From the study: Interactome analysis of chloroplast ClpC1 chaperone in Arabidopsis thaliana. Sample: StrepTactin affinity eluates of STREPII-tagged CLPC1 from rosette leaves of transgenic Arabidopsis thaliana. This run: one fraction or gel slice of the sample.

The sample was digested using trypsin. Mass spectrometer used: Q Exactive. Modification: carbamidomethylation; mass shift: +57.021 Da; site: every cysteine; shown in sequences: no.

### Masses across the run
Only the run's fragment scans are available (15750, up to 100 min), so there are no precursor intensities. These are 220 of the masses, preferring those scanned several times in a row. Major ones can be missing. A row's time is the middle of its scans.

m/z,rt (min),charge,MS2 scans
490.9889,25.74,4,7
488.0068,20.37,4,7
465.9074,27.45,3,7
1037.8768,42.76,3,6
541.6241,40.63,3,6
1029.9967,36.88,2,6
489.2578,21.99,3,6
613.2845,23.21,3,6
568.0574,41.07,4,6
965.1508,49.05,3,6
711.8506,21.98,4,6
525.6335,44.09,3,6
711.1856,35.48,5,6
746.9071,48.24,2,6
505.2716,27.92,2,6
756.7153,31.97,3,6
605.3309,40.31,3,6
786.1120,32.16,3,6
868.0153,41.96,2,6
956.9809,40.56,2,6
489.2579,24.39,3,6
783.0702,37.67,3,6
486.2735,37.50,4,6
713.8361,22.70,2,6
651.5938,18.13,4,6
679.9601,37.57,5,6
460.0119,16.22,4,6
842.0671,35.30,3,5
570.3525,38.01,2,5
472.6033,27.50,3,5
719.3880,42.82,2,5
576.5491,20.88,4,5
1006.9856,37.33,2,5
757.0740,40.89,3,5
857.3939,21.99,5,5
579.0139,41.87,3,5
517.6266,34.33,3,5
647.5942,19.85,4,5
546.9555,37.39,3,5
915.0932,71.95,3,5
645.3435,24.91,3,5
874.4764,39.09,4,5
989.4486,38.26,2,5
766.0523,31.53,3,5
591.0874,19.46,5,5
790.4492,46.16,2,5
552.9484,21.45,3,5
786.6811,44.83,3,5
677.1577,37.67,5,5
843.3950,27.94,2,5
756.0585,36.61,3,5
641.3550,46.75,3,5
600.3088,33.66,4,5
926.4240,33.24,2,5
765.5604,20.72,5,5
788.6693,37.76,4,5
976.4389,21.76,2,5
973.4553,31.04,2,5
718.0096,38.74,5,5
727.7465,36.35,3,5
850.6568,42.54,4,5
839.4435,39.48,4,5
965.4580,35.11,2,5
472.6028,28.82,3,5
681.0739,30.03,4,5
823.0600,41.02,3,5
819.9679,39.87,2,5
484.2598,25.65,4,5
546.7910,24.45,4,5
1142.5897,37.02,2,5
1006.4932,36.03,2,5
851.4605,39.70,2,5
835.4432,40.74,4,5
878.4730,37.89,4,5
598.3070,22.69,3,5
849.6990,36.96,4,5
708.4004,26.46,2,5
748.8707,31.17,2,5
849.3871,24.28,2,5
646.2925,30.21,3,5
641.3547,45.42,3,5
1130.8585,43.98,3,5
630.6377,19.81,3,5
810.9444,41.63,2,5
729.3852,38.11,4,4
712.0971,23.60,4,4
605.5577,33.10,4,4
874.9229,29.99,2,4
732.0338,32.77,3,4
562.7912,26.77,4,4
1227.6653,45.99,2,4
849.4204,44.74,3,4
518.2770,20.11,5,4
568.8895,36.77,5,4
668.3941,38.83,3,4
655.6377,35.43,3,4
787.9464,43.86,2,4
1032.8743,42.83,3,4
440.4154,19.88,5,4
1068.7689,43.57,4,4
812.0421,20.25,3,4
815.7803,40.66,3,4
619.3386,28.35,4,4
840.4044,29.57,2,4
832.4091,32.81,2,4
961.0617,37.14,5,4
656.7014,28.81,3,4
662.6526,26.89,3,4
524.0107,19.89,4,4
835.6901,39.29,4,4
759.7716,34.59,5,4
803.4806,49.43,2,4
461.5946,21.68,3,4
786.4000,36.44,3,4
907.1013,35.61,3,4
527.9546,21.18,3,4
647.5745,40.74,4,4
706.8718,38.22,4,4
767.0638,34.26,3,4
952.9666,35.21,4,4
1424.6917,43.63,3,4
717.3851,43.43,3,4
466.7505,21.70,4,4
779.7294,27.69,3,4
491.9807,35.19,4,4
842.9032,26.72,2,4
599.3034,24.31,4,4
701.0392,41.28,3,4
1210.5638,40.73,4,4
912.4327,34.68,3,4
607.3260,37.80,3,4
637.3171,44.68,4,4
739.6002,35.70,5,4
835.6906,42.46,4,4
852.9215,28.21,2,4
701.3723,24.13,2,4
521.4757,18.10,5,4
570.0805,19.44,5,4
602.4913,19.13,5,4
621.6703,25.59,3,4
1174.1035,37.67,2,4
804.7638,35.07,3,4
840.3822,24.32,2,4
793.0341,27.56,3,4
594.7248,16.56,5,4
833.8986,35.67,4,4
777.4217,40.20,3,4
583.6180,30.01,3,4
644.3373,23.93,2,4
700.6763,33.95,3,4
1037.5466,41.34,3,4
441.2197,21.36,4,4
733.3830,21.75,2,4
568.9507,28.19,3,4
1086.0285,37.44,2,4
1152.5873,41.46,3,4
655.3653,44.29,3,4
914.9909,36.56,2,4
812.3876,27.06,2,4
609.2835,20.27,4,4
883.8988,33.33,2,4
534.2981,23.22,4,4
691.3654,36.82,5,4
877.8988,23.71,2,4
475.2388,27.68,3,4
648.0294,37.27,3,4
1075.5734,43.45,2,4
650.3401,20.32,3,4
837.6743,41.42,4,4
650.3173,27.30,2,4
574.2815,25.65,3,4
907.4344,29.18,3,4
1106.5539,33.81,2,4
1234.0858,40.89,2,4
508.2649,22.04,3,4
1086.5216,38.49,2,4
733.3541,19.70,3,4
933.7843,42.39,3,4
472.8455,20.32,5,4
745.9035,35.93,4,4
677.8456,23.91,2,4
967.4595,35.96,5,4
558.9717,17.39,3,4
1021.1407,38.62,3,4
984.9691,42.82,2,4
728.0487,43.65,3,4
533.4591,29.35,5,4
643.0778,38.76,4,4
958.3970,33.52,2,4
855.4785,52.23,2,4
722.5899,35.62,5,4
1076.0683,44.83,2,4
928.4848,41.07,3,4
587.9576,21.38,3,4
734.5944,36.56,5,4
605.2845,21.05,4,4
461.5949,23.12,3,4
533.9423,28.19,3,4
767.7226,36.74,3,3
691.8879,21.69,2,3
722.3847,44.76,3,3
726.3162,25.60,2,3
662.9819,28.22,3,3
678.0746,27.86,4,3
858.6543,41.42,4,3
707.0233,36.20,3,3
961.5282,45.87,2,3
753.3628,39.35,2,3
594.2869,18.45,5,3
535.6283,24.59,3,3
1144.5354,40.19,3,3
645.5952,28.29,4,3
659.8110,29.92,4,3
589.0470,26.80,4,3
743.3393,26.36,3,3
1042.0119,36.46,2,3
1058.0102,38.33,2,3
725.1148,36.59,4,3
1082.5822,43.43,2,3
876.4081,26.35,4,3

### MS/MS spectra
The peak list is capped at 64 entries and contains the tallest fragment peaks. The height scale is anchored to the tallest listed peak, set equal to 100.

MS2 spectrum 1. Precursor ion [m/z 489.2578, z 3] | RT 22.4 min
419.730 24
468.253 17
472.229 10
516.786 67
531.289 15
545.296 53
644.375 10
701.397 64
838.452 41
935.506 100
Assignment: TFQGPPHGIQVER 0.99
Peak labels: y4 531.289; y5 644.375; y6 701.397; y7 838.452; y7++ 419.730; y8 935.506; y8++ 468.253; y9++ 516.786; y10++ 545.296

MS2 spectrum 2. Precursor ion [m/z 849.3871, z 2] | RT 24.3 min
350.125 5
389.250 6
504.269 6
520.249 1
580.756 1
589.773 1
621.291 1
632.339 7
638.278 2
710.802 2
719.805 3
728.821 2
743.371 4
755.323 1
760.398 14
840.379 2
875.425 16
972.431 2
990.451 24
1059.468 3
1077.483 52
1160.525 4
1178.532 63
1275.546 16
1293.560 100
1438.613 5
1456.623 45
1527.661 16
Assignment: GLAYDTSDDQQDITR 0.99
Peak labels: y3 389.250; y5 632.339; y6 760.398; y7 875.425; y8 990.451; y9 1077.483; y10 1178.532; y10++ 589.773; y11 1293.560; y12 1456.623; y12++ 728.821; y13 1527.661; b6 621.291; y6-NH3 743.371; y9-H2O 1059.468; y10-H2O 1160.525; y11-H2O 1275.546; y11-H2O++ 638.278; y12-H2O 1438.613; y12-H2O++ 719.805; y13-H2O++ 755.323; precursor-H2O++ 840.379

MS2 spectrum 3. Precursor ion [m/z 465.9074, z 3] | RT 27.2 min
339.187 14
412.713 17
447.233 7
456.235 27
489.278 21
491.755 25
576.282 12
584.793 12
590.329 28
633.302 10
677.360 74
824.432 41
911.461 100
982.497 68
Assignment: LNWASFSTGEKR 0.50; INWASFSTGEKR 0.50
The I/L forms fit the peaks equally well.
Peak labels for the leading candidate: y4 489.278; y5 590.329; y6 677.360; y6++ 339.187; y7 824.432; y7++ 412.713; y8 911.461; y8++ 456.235; y9 982.497; y9++ 491.755; y10++ 584.793; y8-H2O++ 447.233; y10-NH3++ 576.282; y11-NH3++ 633.302

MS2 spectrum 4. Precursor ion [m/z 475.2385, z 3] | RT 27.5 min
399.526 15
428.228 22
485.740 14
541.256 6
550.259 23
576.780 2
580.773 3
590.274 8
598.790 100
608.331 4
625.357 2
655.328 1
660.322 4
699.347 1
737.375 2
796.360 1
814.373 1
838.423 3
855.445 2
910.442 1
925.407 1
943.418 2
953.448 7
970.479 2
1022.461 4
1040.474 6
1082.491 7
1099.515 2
Assignment: NLPEDTEFFRR 0.99
Peak labels: y4 625.357; y6 855.445; y6++ 428.228; y7 970.479; y7++ 485.740; y8 1099.515; y8++ 550.259; y9++ 598.790; y9+++ 399.526; y10++ 655.328; y4-NH3 608.331; y5-NH3 737.375; y6-NH3 838.423; y7-NH3 953.448; y8-NH3 1082.491; y8-H2O++ 541.256; y9-NH3++ 590.274

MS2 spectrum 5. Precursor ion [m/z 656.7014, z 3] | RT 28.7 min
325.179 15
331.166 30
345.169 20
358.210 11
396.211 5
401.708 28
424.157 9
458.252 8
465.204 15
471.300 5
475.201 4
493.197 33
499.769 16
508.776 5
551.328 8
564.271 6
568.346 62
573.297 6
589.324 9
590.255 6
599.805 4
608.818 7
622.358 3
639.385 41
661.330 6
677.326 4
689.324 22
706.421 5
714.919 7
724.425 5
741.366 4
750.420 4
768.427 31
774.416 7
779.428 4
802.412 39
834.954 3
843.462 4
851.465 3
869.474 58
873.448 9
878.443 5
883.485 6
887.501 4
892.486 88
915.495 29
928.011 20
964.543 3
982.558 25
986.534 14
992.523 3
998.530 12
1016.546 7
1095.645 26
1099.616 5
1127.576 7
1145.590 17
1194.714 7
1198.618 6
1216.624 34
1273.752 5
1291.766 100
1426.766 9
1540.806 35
Assignment: IAPEEHPVLLTEAPLNPK 0.99
Peak labels: y3 358.210; y5 568.346; y6 639.385; y7 768.427; y8 869.474; y9 982.558; y10 1095.645; y11 1194.714; y12 1291.766; y13++ 714.919; y16++ 892.486; y17++ 928.011; b6 677.326; b8 873.448; b9 986.534; b10 1099.616; y6-NH3 622.358; y7-H2O 750.420; y8-H2O 851.465; y9-H2O 964.543; y12-H2O 1273.752; y15-H2O++ 834.954; y16-H2O++ 883.485; PEEHP internal 590.255; PEEHPV internal 689.324

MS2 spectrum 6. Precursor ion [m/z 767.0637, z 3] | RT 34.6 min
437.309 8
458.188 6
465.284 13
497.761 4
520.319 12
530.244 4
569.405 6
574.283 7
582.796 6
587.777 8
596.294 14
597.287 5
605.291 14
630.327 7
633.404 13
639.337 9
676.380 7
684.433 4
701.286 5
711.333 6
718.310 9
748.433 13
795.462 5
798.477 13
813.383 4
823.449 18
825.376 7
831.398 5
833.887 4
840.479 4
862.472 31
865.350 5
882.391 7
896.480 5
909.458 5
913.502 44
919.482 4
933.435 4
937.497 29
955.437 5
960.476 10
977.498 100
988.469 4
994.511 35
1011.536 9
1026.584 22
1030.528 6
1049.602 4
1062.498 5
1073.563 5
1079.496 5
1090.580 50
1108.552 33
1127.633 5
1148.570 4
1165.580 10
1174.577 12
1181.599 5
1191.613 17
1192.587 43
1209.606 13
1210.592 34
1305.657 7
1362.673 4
Assignment: IITHPNFNGNTLDNDIM[+15.9949]LIK 0.99
Peak labels: y4 520.319; y5 633.404; y6 748.433; y7 862.472; y8 977.498; y9 1090.580; y10 1191.613; y11 1305.657; b4 465.284; b6 676.380; b7 823.449; b8 937.497; b9 994.511; b9++ 497.761; b10 1108.552; b11 1209.606; b15++ 833.887; y5-CH4SO 569.405; y6-CH4SO 684.433; y7-CH4SO 798.477; y8-CH4SO 913.502; y8-NH3 960.476; y9-CH4SO 1026.584; y9-NH3 1073.563; y10-CH4SO 1127.633; y16-NH3++ 909.458; b8-H2O 919.482; b11-NH3 1192.587; b11-H2O++ 596.294; b15-NH3++ 825.376; b17-NH3++ 955.437; LDND internal 458.188

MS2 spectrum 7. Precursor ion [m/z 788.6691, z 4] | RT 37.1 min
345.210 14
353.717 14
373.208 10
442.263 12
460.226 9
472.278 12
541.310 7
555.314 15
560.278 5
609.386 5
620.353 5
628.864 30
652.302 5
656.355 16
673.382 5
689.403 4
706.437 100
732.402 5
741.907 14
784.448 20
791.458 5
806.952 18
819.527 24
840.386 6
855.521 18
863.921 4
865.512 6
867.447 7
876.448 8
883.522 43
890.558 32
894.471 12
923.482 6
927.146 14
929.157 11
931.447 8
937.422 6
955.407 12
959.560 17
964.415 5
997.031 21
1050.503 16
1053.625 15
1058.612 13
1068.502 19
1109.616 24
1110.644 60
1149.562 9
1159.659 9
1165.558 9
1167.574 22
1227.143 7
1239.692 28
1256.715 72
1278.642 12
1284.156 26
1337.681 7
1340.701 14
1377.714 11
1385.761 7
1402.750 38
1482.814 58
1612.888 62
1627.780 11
Assignment: TTGIVLDSGDGVSHTVPIYEGYALPHAILR 0.85
Peak labels: y5 609.386; y6 706.437; y6++ 353.717; y7 819.527; y8 890.558; y9 1053.625; y10 1110.644; y11 1239.692; y11++ 620.353; y12 1402.750; y14 1612.888; y14++ 806.952; y24++ 1284.156; y25++ 1340.701; y26+++ 927.146; b4 373.208; b5 472.278; y6-NH3 689.403; y6-NH3++ 345.210

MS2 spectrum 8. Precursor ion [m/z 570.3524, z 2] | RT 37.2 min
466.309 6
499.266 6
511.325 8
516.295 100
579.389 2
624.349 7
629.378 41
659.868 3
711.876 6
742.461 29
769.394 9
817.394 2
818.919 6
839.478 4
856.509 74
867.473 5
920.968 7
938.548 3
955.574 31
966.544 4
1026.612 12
Assignment: LAVNLIPFPR 0.99
Peak labels: y4 516.295; y5 629.378; y6 742.461; y7 856.509; y8 955.574; y9 1026.612; b5 511.325; y4-NH3 499.266; y7-NH3 839.478; y8-NH3 938.548

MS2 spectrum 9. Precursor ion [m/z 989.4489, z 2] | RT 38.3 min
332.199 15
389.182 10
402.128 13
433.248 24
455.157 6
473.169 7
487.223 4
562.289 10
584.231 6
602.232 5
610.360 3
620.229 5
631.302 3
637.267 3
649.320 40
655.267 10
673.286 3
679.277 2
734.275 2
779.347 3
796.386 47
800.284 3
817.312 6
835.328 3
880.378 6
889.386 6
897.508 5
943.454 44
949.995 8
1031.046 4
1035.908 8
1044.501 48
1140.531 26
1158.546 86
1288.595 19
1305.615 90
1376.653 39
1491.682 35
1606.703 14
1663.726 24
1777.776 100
Assignment: TVGGGDDAFNTFFSETGAGK 0.99
Peak labels: y4 332.199; y5 433.248; y6 562.289; y7 649.320; y8 796.386; y9 943.454; y10 1044.501; y11 1158.546; y12 1305.615; y13 1376.653; y14 1491.682; y15 1606.703; y16 1663.726; y18 1777.776; y18++ 889.386; b6 487.223; b8 673.286; y7-H2O 631.302; y8-NH3 779.347; y11-H2O 1140.531; y12-NH3 1288.595; y18-H2O++ 880.378; b7-H2O 584.231; b8-H2O 655.267

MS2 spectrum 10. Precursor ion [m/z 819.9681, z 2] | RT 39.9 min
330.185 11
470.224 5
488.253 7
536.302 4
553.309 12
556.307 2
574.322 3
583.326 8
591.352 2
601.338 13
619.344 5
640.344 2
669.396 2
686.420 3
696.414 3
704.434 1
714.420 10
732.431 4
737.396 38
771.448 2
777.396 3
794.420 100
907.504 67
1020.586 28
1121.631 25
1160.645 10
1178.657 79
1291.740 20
Assignment: ISFLGTLIGPSPPSPR 0.99
Peak labels: y5 553.309; y6 640.344; y7 737.396; y8 794.420; y9 907.504; y10 1020.586; y11 1121.631; y12 1178.657; y13 1291.740; b6 619.344; b7 732.431; y8-NH3 777.396; y12-H2O 1160.645; b3-H2O 330.185; b6-H2O 601.338; b7-H2O 714.420; a6 591.352; a7 704.434

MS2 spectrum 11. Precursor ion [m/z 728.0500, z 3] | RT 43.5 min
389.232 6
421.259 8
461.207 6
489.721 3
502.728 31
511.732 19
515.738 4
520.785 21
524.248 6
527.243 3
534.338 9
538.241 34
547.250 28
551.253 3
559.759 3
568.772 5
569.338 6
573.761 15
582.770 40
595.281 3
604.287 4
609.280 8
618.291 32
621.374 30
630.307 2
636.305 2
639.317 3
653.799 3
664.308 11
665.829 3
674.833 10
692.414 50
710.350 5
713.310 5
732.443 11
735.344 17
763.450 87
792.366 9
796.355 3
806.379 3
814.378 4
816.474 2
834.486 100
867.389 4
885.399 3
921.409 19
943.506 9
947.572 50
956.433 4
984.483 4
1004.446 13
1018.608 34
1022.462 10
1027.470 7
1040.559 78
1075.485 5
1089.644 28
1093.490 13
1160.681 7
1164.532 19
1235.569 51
Assignment: AHPGSDVAGETAAALAAASIVFR 0.99
Peak labels: y3 421.259; y4 534.338; y5 621.374; y6 692.414; y7 763.450; y8 834.486; y9 947.572; y10 1018.608; y11 1089.644; y12 1160.681; b7 664.308; b8 735.344; b9 792.366; b10 921.409; b10++ 461.207; b11 1022.462; b11++ 511.732; b12 1093.490; b12++ 547.250; b13 1164.532; b13++ 582.770; b14 1235.569; b14++ 618.291; b15++ 674.833; b16++ 710.350; y8-H2O 816.474; b11-H2O 1004.446; b11-H2O++ 502.728; b12-H2O 1075.485; b12-H2O++ 538.241; b13-H2O++ 573.761; b14-H2O++ 609.280; b15-H2O++ 665.829

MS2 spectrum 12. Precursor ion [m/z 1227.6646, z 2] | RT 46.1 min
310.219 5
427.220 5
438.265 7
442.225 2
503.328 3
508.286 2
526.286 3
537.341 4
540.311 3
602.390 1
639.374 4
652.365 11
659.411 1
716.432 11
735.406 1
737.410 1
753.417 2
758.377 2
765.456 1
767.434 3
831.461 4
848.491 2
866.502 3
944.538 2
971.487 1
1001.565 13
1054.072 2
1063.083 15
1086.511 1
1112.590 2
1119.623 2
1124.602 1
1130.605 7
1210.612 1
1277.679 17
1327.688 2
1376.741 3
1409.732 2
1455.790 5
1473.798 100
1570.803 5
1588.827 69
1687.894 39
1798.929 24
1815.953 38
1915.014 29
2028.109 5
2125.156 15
Assignment: SEIPIVQVDPVFEGLDGGVGSLVK 0.99
Peak labels: y6 602.390; y7 659.411; y8 716.432; y9 831.461; y10 944.538; y11 1001.565; y12 1130.605; y13 1277.679; y14 1376.741; y15 1473.798; y15++ 737.410; y16 1588.827; y17 1687.894; y18 1815.953; y19 1915.014; y20 2028.109; y21 2125.156; y21++ 1063.083; y22++ 1119.623; b4 427.220; b6 639.374; b7 767.434; b8 866.502; y12-H2O 1112.590; y15-H2O 1455.790; y16-H2O 1570.803; y18-NH3 1798.929; y21-H2O++ 1054.072; b8-H2O 848.491; PIVQV internal 537.341; PIVQVD internal 652.365

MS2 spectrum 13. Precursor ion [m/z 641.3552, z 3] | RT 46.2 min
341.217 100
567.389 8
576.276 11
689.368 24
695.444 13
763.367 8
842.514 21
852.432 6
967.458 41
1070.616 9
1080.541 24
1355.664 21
Assignment: GFKDQIYDIFQLLPPK 0.99
Peak labels: y3 341.217; y5 567.389; y6 695.444; y7 842.514; y9 1070.616; b5 576.276; b6 689.368; b7 852.432; b8 967.458; b9 1080.541; b11 1355.664

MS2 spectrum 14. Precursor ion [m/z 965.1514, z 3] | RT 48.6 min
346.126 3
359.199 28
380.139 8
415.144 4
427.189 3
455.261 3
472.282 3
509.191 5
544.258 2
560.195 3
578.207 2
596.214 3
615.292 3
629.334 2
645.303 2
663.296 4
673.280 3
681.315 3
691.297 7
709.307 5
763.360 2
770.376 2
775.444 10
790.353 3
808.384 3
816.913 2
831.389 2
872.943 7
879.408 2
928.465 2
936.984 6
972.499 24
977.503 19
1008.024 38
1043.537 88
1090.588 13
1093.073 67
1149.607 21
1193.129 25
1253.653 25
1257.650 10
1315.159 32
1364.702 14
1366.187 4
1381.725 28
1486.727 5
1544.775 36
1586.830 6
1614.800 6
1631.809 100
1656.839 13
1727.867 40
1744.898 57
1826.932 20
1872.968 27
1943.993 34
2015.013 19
Assignment: YTDESLVAAAQLSYQYISDRFLPDK 0.99
Peak labels: y3 359.199; y4 472.282; y6 775.444; y8 977.503; y9 1090.588; y10 1253.653; y11 1381.725; y12 1544.775; y13 1631.809; y14 1744.898; y14++ 872.943; y15 1872.968; y15++ 936.984; y16 1943.993; y16++ 972.499; y17 2015.013; y17++ 1008.024; y18++ 1043.537; y19++ 1093.073; y20++ 1149.607; y21++ 1193.129; y22++ 1257.650; y23++ 1315.159; b3 380.139; b4 509.191; b5 596.214; b6 709.307; b7 808.384; b8 879.408; y11-NH3 1364.702; y13-NH3 1614.800; y14-NH3 1727.867; y15-NH3++ 928.465; b5-H2O 578.207; b6-H2O 691.297; b7-H2O 790.353; a6 681.315; TDE internal 346.126

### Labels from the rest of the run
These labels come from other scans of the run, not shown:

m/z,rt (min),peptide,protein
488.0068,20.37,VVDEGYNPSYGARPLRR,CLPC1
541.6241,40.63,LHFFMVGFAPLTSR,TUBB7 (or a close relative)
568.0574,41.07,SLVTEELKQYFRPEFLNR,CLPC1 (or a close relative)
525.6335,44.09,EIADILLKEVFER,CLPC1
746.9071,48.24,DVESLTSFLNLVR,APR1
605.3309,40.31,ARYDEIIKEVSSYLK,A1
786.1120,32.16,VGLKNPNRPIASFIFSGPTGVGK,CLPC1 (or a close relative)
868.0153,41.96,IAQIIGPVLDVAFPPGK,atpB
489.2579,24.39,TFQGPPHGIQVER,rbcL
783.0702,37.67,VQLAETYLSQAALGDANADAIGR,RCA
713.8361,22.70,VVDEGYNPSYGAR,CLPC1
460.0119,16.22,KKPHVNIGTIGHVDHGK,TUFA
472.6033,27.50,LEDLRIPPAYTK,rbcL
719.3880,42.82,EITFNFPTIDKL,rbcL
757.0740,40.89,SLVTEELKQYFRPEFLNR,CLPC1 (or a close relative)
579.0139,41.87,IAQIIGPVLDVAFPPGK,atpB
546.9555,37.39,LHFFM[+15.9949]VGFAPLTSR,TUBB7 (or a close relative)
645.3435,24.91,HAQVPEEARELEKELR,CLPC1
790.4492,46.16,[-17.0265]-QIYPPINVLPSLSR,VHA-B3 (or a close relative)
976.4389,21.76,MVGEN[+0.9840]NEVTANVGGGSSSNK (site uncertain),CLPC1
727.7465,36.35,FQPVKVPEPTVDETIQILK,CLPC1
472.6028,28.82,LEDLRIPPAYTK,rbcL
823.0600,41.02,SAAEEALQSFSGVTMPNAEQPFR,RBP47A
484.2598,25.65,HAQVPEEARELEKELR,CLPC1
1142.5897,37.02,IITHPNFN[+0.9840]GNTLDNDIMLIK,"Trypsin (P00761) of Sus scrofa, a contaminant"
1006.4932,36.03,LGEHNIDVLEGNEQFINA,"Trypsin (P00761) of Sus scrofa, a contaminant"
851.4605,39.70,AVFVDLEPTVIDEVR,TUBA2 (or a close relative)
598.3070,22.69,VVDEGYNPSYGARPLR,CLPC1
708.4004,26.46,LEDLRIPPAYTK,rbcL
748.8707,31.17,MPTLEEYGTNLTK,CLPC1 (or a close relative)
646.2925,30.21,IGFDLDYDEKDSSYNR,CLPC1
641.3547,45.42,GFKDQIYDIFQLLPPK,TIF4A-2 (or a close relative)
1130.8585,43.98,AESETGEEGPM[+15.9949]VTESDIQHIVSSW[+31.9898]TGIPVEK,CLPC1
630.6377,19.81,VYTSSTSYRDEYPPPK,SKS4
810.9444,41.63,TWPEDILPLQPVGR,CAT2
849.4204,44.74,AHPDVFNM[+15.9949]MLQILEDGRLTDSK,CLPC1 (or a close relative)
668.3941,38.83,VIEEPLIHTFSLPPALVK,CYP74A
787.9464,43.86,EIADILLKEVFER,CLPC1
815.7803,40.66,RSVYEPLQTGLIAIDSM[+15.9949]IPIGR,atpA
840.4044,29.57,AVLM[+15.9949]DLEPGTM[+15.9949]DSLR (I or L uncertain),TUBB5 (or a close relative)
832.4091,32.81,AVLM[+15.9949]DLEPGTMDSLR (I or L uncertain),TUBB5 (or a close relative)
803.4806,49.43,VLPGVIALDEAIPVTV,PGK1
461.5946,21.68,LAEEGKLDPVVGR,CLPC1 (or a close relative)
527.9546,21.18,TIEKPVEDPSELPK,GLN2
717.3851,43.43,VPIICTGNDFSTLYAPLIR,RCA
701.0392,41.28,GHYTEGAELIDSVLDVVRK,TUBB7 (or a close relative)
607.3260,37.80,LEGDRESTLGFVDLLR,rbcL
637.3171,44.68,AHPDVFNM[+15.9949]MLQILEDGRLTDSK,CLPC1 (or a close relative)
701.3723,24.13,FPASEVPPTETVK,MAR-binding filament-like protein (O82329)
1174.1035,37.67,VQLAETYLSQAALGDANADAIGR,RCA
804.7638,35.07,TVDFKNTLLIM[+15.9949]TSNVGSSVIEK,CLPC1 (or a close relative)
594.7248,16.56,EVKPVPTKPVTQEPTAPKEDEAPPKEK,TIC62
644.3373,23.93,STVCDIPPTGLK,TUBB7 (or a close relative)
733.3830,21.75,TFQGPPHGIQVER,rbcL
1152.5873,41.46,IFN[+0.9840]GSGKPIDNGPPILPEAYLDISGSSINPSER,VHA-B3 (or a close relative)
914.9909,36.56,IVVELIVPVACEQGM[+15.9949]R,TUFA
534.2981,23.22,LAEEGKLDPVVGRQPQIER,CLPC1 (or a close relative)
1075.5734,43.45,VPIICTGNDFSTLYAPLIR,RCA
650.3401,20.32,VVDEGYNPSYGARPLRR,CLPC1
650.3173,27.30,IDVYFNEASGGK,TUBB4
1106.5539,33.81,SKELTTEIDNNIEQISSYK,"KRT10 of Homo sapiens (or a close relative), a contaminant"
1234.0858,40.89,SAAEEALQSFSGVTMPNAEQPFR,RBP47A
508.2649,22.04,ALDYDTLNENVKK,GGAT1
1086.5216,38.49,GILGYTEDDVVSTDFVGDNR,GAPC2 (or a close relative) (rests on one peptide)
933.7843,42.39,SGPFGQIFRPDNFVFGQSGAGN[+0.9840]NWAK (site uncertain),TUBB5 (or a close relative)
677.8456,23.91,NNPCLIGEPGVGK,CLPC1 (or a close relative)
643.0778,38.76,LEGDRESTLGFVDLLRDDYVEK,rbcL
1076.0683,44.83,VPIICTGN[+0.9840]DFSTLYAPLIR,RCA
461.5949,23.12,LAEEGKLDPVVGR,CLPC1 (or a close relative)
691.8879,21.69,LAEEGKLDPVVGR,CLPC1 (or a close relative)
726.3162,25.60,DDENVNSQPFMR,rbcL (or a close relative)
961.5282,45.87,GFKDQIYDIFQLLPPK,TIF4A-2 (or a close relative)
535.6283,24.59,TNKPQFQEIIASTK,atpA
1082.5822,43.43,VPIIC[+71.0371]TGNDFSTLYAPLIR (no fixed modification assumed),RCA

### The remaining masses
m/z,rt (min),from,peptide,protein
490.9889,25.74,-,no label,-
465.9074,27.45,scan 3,LNWASFSTGEKR (I or L uncertain),RBP47A (or a close relative)
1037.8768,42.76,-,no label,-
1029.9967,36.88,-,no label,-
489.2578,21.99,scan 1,TFQGPPHGIQVER,rbcL
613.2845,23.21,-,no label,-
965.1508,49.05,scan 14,YTDESLVAAAQLSYQYISDRFLPDK,CLPC1
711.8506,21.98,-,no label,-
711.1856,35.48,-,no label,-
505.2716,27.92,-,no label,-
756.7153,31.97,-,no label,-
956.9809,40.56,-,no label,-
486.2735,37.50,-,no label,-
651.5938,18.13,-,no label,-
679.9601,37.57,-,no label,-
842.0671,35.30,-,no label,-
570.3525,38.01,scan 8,LAVNLIPFPR,TUBB7 (or a close relative)
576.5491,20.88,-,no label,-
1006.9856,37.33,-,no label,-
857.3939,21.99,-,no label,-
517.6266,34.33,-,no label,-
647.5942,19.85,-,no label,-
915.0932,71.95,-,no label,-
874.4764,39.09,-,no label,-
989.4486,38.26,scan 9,TVGGGDDAFNTFFSETGAGK,TUBA2 (or a close relative)
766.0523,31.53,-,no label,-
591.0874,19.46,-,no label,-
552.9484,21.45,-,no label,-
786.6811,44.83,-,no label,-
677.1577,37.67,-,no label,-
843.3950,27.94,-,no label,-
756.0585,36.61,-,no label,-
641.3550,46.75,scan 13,GFKDQIYDIFQLLPPK,TIF4A-2 (or a close relative)
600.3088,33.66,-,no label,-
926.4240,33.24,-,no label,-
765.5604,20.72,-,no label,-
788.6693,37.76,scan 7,TTGIVLDSGDGVSHTVPIYEGYALPHAILR,ACT7 (or a close relative)
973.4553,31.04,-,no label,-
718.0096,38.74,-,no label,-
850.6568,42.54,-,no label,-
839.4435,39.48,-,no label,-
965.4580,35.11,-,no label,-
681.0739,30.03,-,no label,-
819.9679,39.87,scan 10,ISFLGTLIGPSPPSPR,SBT1.4
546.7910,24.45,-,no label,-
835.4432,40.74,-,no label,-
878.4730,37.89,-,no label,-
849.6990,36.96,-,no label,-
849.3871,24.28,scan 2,GLAYDTSDDQQDITR,RCA
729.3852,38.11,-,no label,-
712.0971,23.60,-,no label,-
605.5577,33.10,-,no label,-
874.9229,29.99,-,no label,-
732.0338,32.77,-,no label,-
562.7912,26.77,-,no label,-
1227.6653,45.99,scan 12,SEIPIVQVDPVFEGLDGGVGSLVK,APR2
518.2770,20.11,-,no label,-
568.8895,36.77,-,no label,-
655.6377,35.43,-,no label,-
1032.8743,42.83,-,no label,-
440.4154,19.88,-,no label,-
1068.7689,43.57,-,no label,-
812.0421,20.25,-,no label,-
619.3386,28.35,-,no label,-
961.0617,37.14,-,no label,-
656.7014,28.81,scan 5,IAPEEHPVLLTEAPLNPK,ACT8 (or a close relative)
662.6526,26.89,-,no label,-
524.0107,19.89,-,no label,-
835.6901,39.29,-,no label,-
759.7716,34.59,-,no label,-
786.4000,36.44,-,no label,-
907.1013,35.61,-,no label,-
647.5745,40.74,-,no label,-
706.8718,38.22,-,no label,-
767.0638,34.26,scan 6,IITHPNFNGNTLDNDIM[+15.9949]LIK,"Trypsin (P00761) of Sus scrofa, a contaminant"
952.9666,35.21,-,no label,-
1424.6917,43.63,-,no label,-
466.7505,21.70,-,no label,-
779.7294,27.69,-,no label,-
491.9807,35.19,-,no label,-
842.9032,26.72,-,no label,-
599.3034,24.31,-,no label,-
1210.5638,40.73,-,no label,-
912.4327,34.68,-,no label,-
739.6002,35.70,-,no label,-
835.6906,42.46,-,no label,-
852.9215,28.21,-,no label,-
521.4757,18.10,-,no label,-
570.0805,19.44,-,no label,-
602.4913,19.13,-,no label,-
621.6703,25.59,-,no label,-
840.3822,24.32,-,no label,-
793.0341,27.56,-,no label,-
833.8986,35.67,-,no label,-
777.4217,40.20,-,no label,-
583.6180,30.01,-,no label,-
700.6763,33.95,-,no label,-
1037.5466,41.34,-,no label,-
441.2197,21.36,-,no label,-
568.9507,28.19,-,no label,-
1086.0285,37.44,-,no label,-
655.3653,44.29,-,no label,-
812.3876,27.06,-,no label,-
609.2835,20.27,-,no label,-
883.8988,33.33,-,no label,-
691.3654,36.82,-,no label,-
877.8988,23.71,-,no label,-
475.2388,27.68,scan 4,NLPEDTEFFRR,BAM3
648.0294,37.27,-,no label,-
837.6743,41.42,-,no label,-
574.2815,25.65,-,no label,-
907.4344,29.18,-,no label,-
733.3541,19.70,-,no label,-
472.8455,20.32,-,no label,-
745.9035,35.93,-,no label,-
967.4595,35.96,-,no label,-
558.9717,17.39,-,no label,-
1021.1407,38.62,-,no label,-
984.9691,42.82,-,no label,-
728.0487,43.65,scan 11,AHPGSDVAGETAAALAAASIVFR,CEL1
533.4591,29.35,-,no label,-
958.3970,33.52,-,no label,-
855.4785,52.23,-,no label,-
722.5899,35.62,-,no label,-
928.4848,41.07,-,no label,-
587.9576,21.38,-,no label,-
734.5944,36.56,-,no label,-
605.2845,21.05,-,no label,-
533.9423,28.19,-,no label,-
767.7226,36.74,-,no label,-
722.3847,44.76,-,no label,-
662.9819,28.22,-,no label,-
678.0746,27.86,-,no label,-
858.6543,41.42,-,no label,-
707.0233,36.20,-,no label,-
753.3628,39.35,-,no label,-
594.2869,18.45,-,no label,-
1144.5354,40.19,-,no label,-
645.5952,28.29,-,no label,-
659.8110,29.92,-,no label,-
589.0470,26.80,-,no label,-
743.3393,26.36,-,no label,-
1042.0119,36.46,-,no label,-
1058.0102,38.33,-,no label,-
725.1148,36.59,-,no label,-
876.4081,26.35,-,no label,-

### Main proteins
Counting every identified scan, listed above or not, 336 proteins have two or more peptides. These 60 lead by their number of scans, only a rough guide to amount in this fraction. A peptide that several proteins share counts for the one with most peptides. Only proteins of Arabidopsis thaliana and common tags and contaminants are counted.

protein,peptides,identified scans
"Chaperone protein ClpC1, chloroplastic (CLPC1, Q9FI56)",88,773
"Trypsin (P00761, Sus scrofa), a common contaminant",20,222
"Ribulose bisphosphate carboxylase large chain (rbcL, O03042)",39,191
"Elongation factor Tu, chloroplastic (TUFA, P17745)",21,107
"Ribulose bisphosphate carboxylase/oxygenase activase, chloroplastic (RCA, P10896)",19,85
"Elongation factor 1-alpha 1 (A1, P0DH99)",17,74
"Tubulin beta-7 chain (TUBB7, P29515)",24,72
"Tubulin alpha-2 chain (TUBA2, B9DGT7)",20,59
"Polyadenylate-binding protein RBP47A (RBP47A, F4I3B3)",10,53
"5'-adenylylsulfate reductase 2, chloroplastic (APR2, P92981)",19,50
"ATP synthase subunit alpha, chloroplastic (atpA, P56757)",19,48
"Catalase-3 (CAT3, Q42547)",14,48
"Beta-amylase 3, chloroplastic (BAM3, O23553)",24,47
"Eukaryotic initiation factor 4A-2 (TIF4A-2, P41377)",14,47
"At4g22010 (SKS4, O65449)",14,43
"Heat shock 70 kDa protein 6, chloroplastic (HSP70-6, Q9STW6)",23,42
"Glutamate--glyoxylate aminotransferase 1 (GGAT1, Q9LR30)",16,38
"V-type proton ATPase subunit B3 (VHA-B3, Q8W4E2) (or a close relative)",14,37
"Biotin carboxylase, chloroplastic (CAC2, O04983)",17,35
"ATP synthase subunit beta, chloroplastic (atpB, P19366)",15,32
"5'-adenylylsulfate reductase 1, chloroplastic (APR1, P92979)",10,32
"Tubulin beta-5 chain (TUBB5, P29513)",10,27
"26S proteasome regulatory subunit 6A homolog A (RPT5A, Q9SEI2)",14,24
"26S proteasome regulatory subunit 6B homolog (RPT3, Q9SEI4)",11,24
"Subtilisin-like protease SBT1.4 (SBT1.4, Q9LVJ1)",8,24
"Phospho-2-dehydro-3-deoxyheptonate aldolase 2, chloroplastic (DHS2, Q00218)",12,23
"Actin-7 (ACT7, P53492)",9,23
"26S proteasome regulatory subunit 4 homolog A (RPT2A, Q9SZD4) (or a close relative)",11,22
"Chaperonin 60 subunit alpha 1, chloroplastic (CPN60A1, P21238)",13,21
"Flocculation protein (DUF1296) (At3g07660, Q0WUY5)",9,21
"Keratin, type II cytoskeletal 1 (KRT1, P04264, Homo sapiens), a common contaminant",13,20
"Pentatricopeptide repeat-containing protein At1g02150 (At1g02150, Q8LPS6)",11,20
"Bifunctional enolase 2/transcriptional activator (ENO2, P25696)",13,19
"Trigger factor-like protein TIG, Chloroplastic (TIG, Q8S9L5)",13,19
"Phospho-2-dehydro-3-deoxyheptonate aldolase (At1g22410, Q9SK84)",10,19
"26S proteasome non-ATPase regulatory subunit 12 homolog A (RPN5A, Q9FIB6)",13,18
"Fe-S cluster assembly factor HCF101, chloroplastic (HCF101, Q6STH5)",14,17
"Putative elongation factor TypA-like SVR3, chloroplastic (SVR3, F4K410)",12,17
"26S proteasome non-ATPase regulatory subunit 3 homolog A (RPN3A, Q9LNU4)",11,17
"Alanine-tRNA ligase, putative (DUF760) (At1g48450, Q9LP80)",11,17
"S-adenosylmethionine synthase 3 (METK3, Q9SJL8)",10,17
"26S proteasome regulatory subunit 7 homolog A (RPT1A, Q9SSB5)",11,16
"Glutamine synthetase, chloroplastic/mitochondrial (GLN2, Q43127)",11,16
"Serine hydroxymethyltransferase 1, mitochondrial (SHM1, Q9SZJ5)",9,16
"Chaperonin 60 subunit beta 2, chloroplastic (CPN60B2, Q9LJE4) (or a close relative)",13,15
"3-oxoacyl-[acyl-carrier-protein] synthase I, chloroplastic (KAS1, P52410)",10,15
"peroxidase (AT9943_LOCUS19928, A0A7G2FAV7)",9,15
"Tubulin alpha-5 chain (TUBA5, B9DHQ0)",8,15
"Actin-8 (ACT8, Q96293) (or a close relative)",6,15
"Chaperone protein ClpD, chloroplastic (CLPD, P42762)",12,14
"Transketolase-1, chloroplastic (TKL-1, Q8RWV0)",11,14
"Allene oxide synthase, chloroplastic (CYP74A, Q96242)",10,14
"Heat shock 70 kDa protein 1 (HSP70-1, P22953)",9,14
"S-adenosylmethionine synthase 4 (METK4, Q9LUT2)",7,14
"Small ribosomal subunit protein bS1c (RPS1, Q93VC7)",9,13
"Keratin, type I cytoskeletal 10 (KRT10, P13645, Homo sapiens), a common contaminant",9,13
"ATP synthase subunit alpha, mitochondrial (ATPA, P92549)",8,13
"ATP synthase subunit beta-1, mitochondrial (At5g08670, P83483) (or a close relative)",8,13
"Tubulin beta-9 chain (TUBB9, P29517)",6,13
"Phospho-2-dehydro-3-deoxyheptonate aldolase 1, chloroplastic (DHS1, P29976)",6,13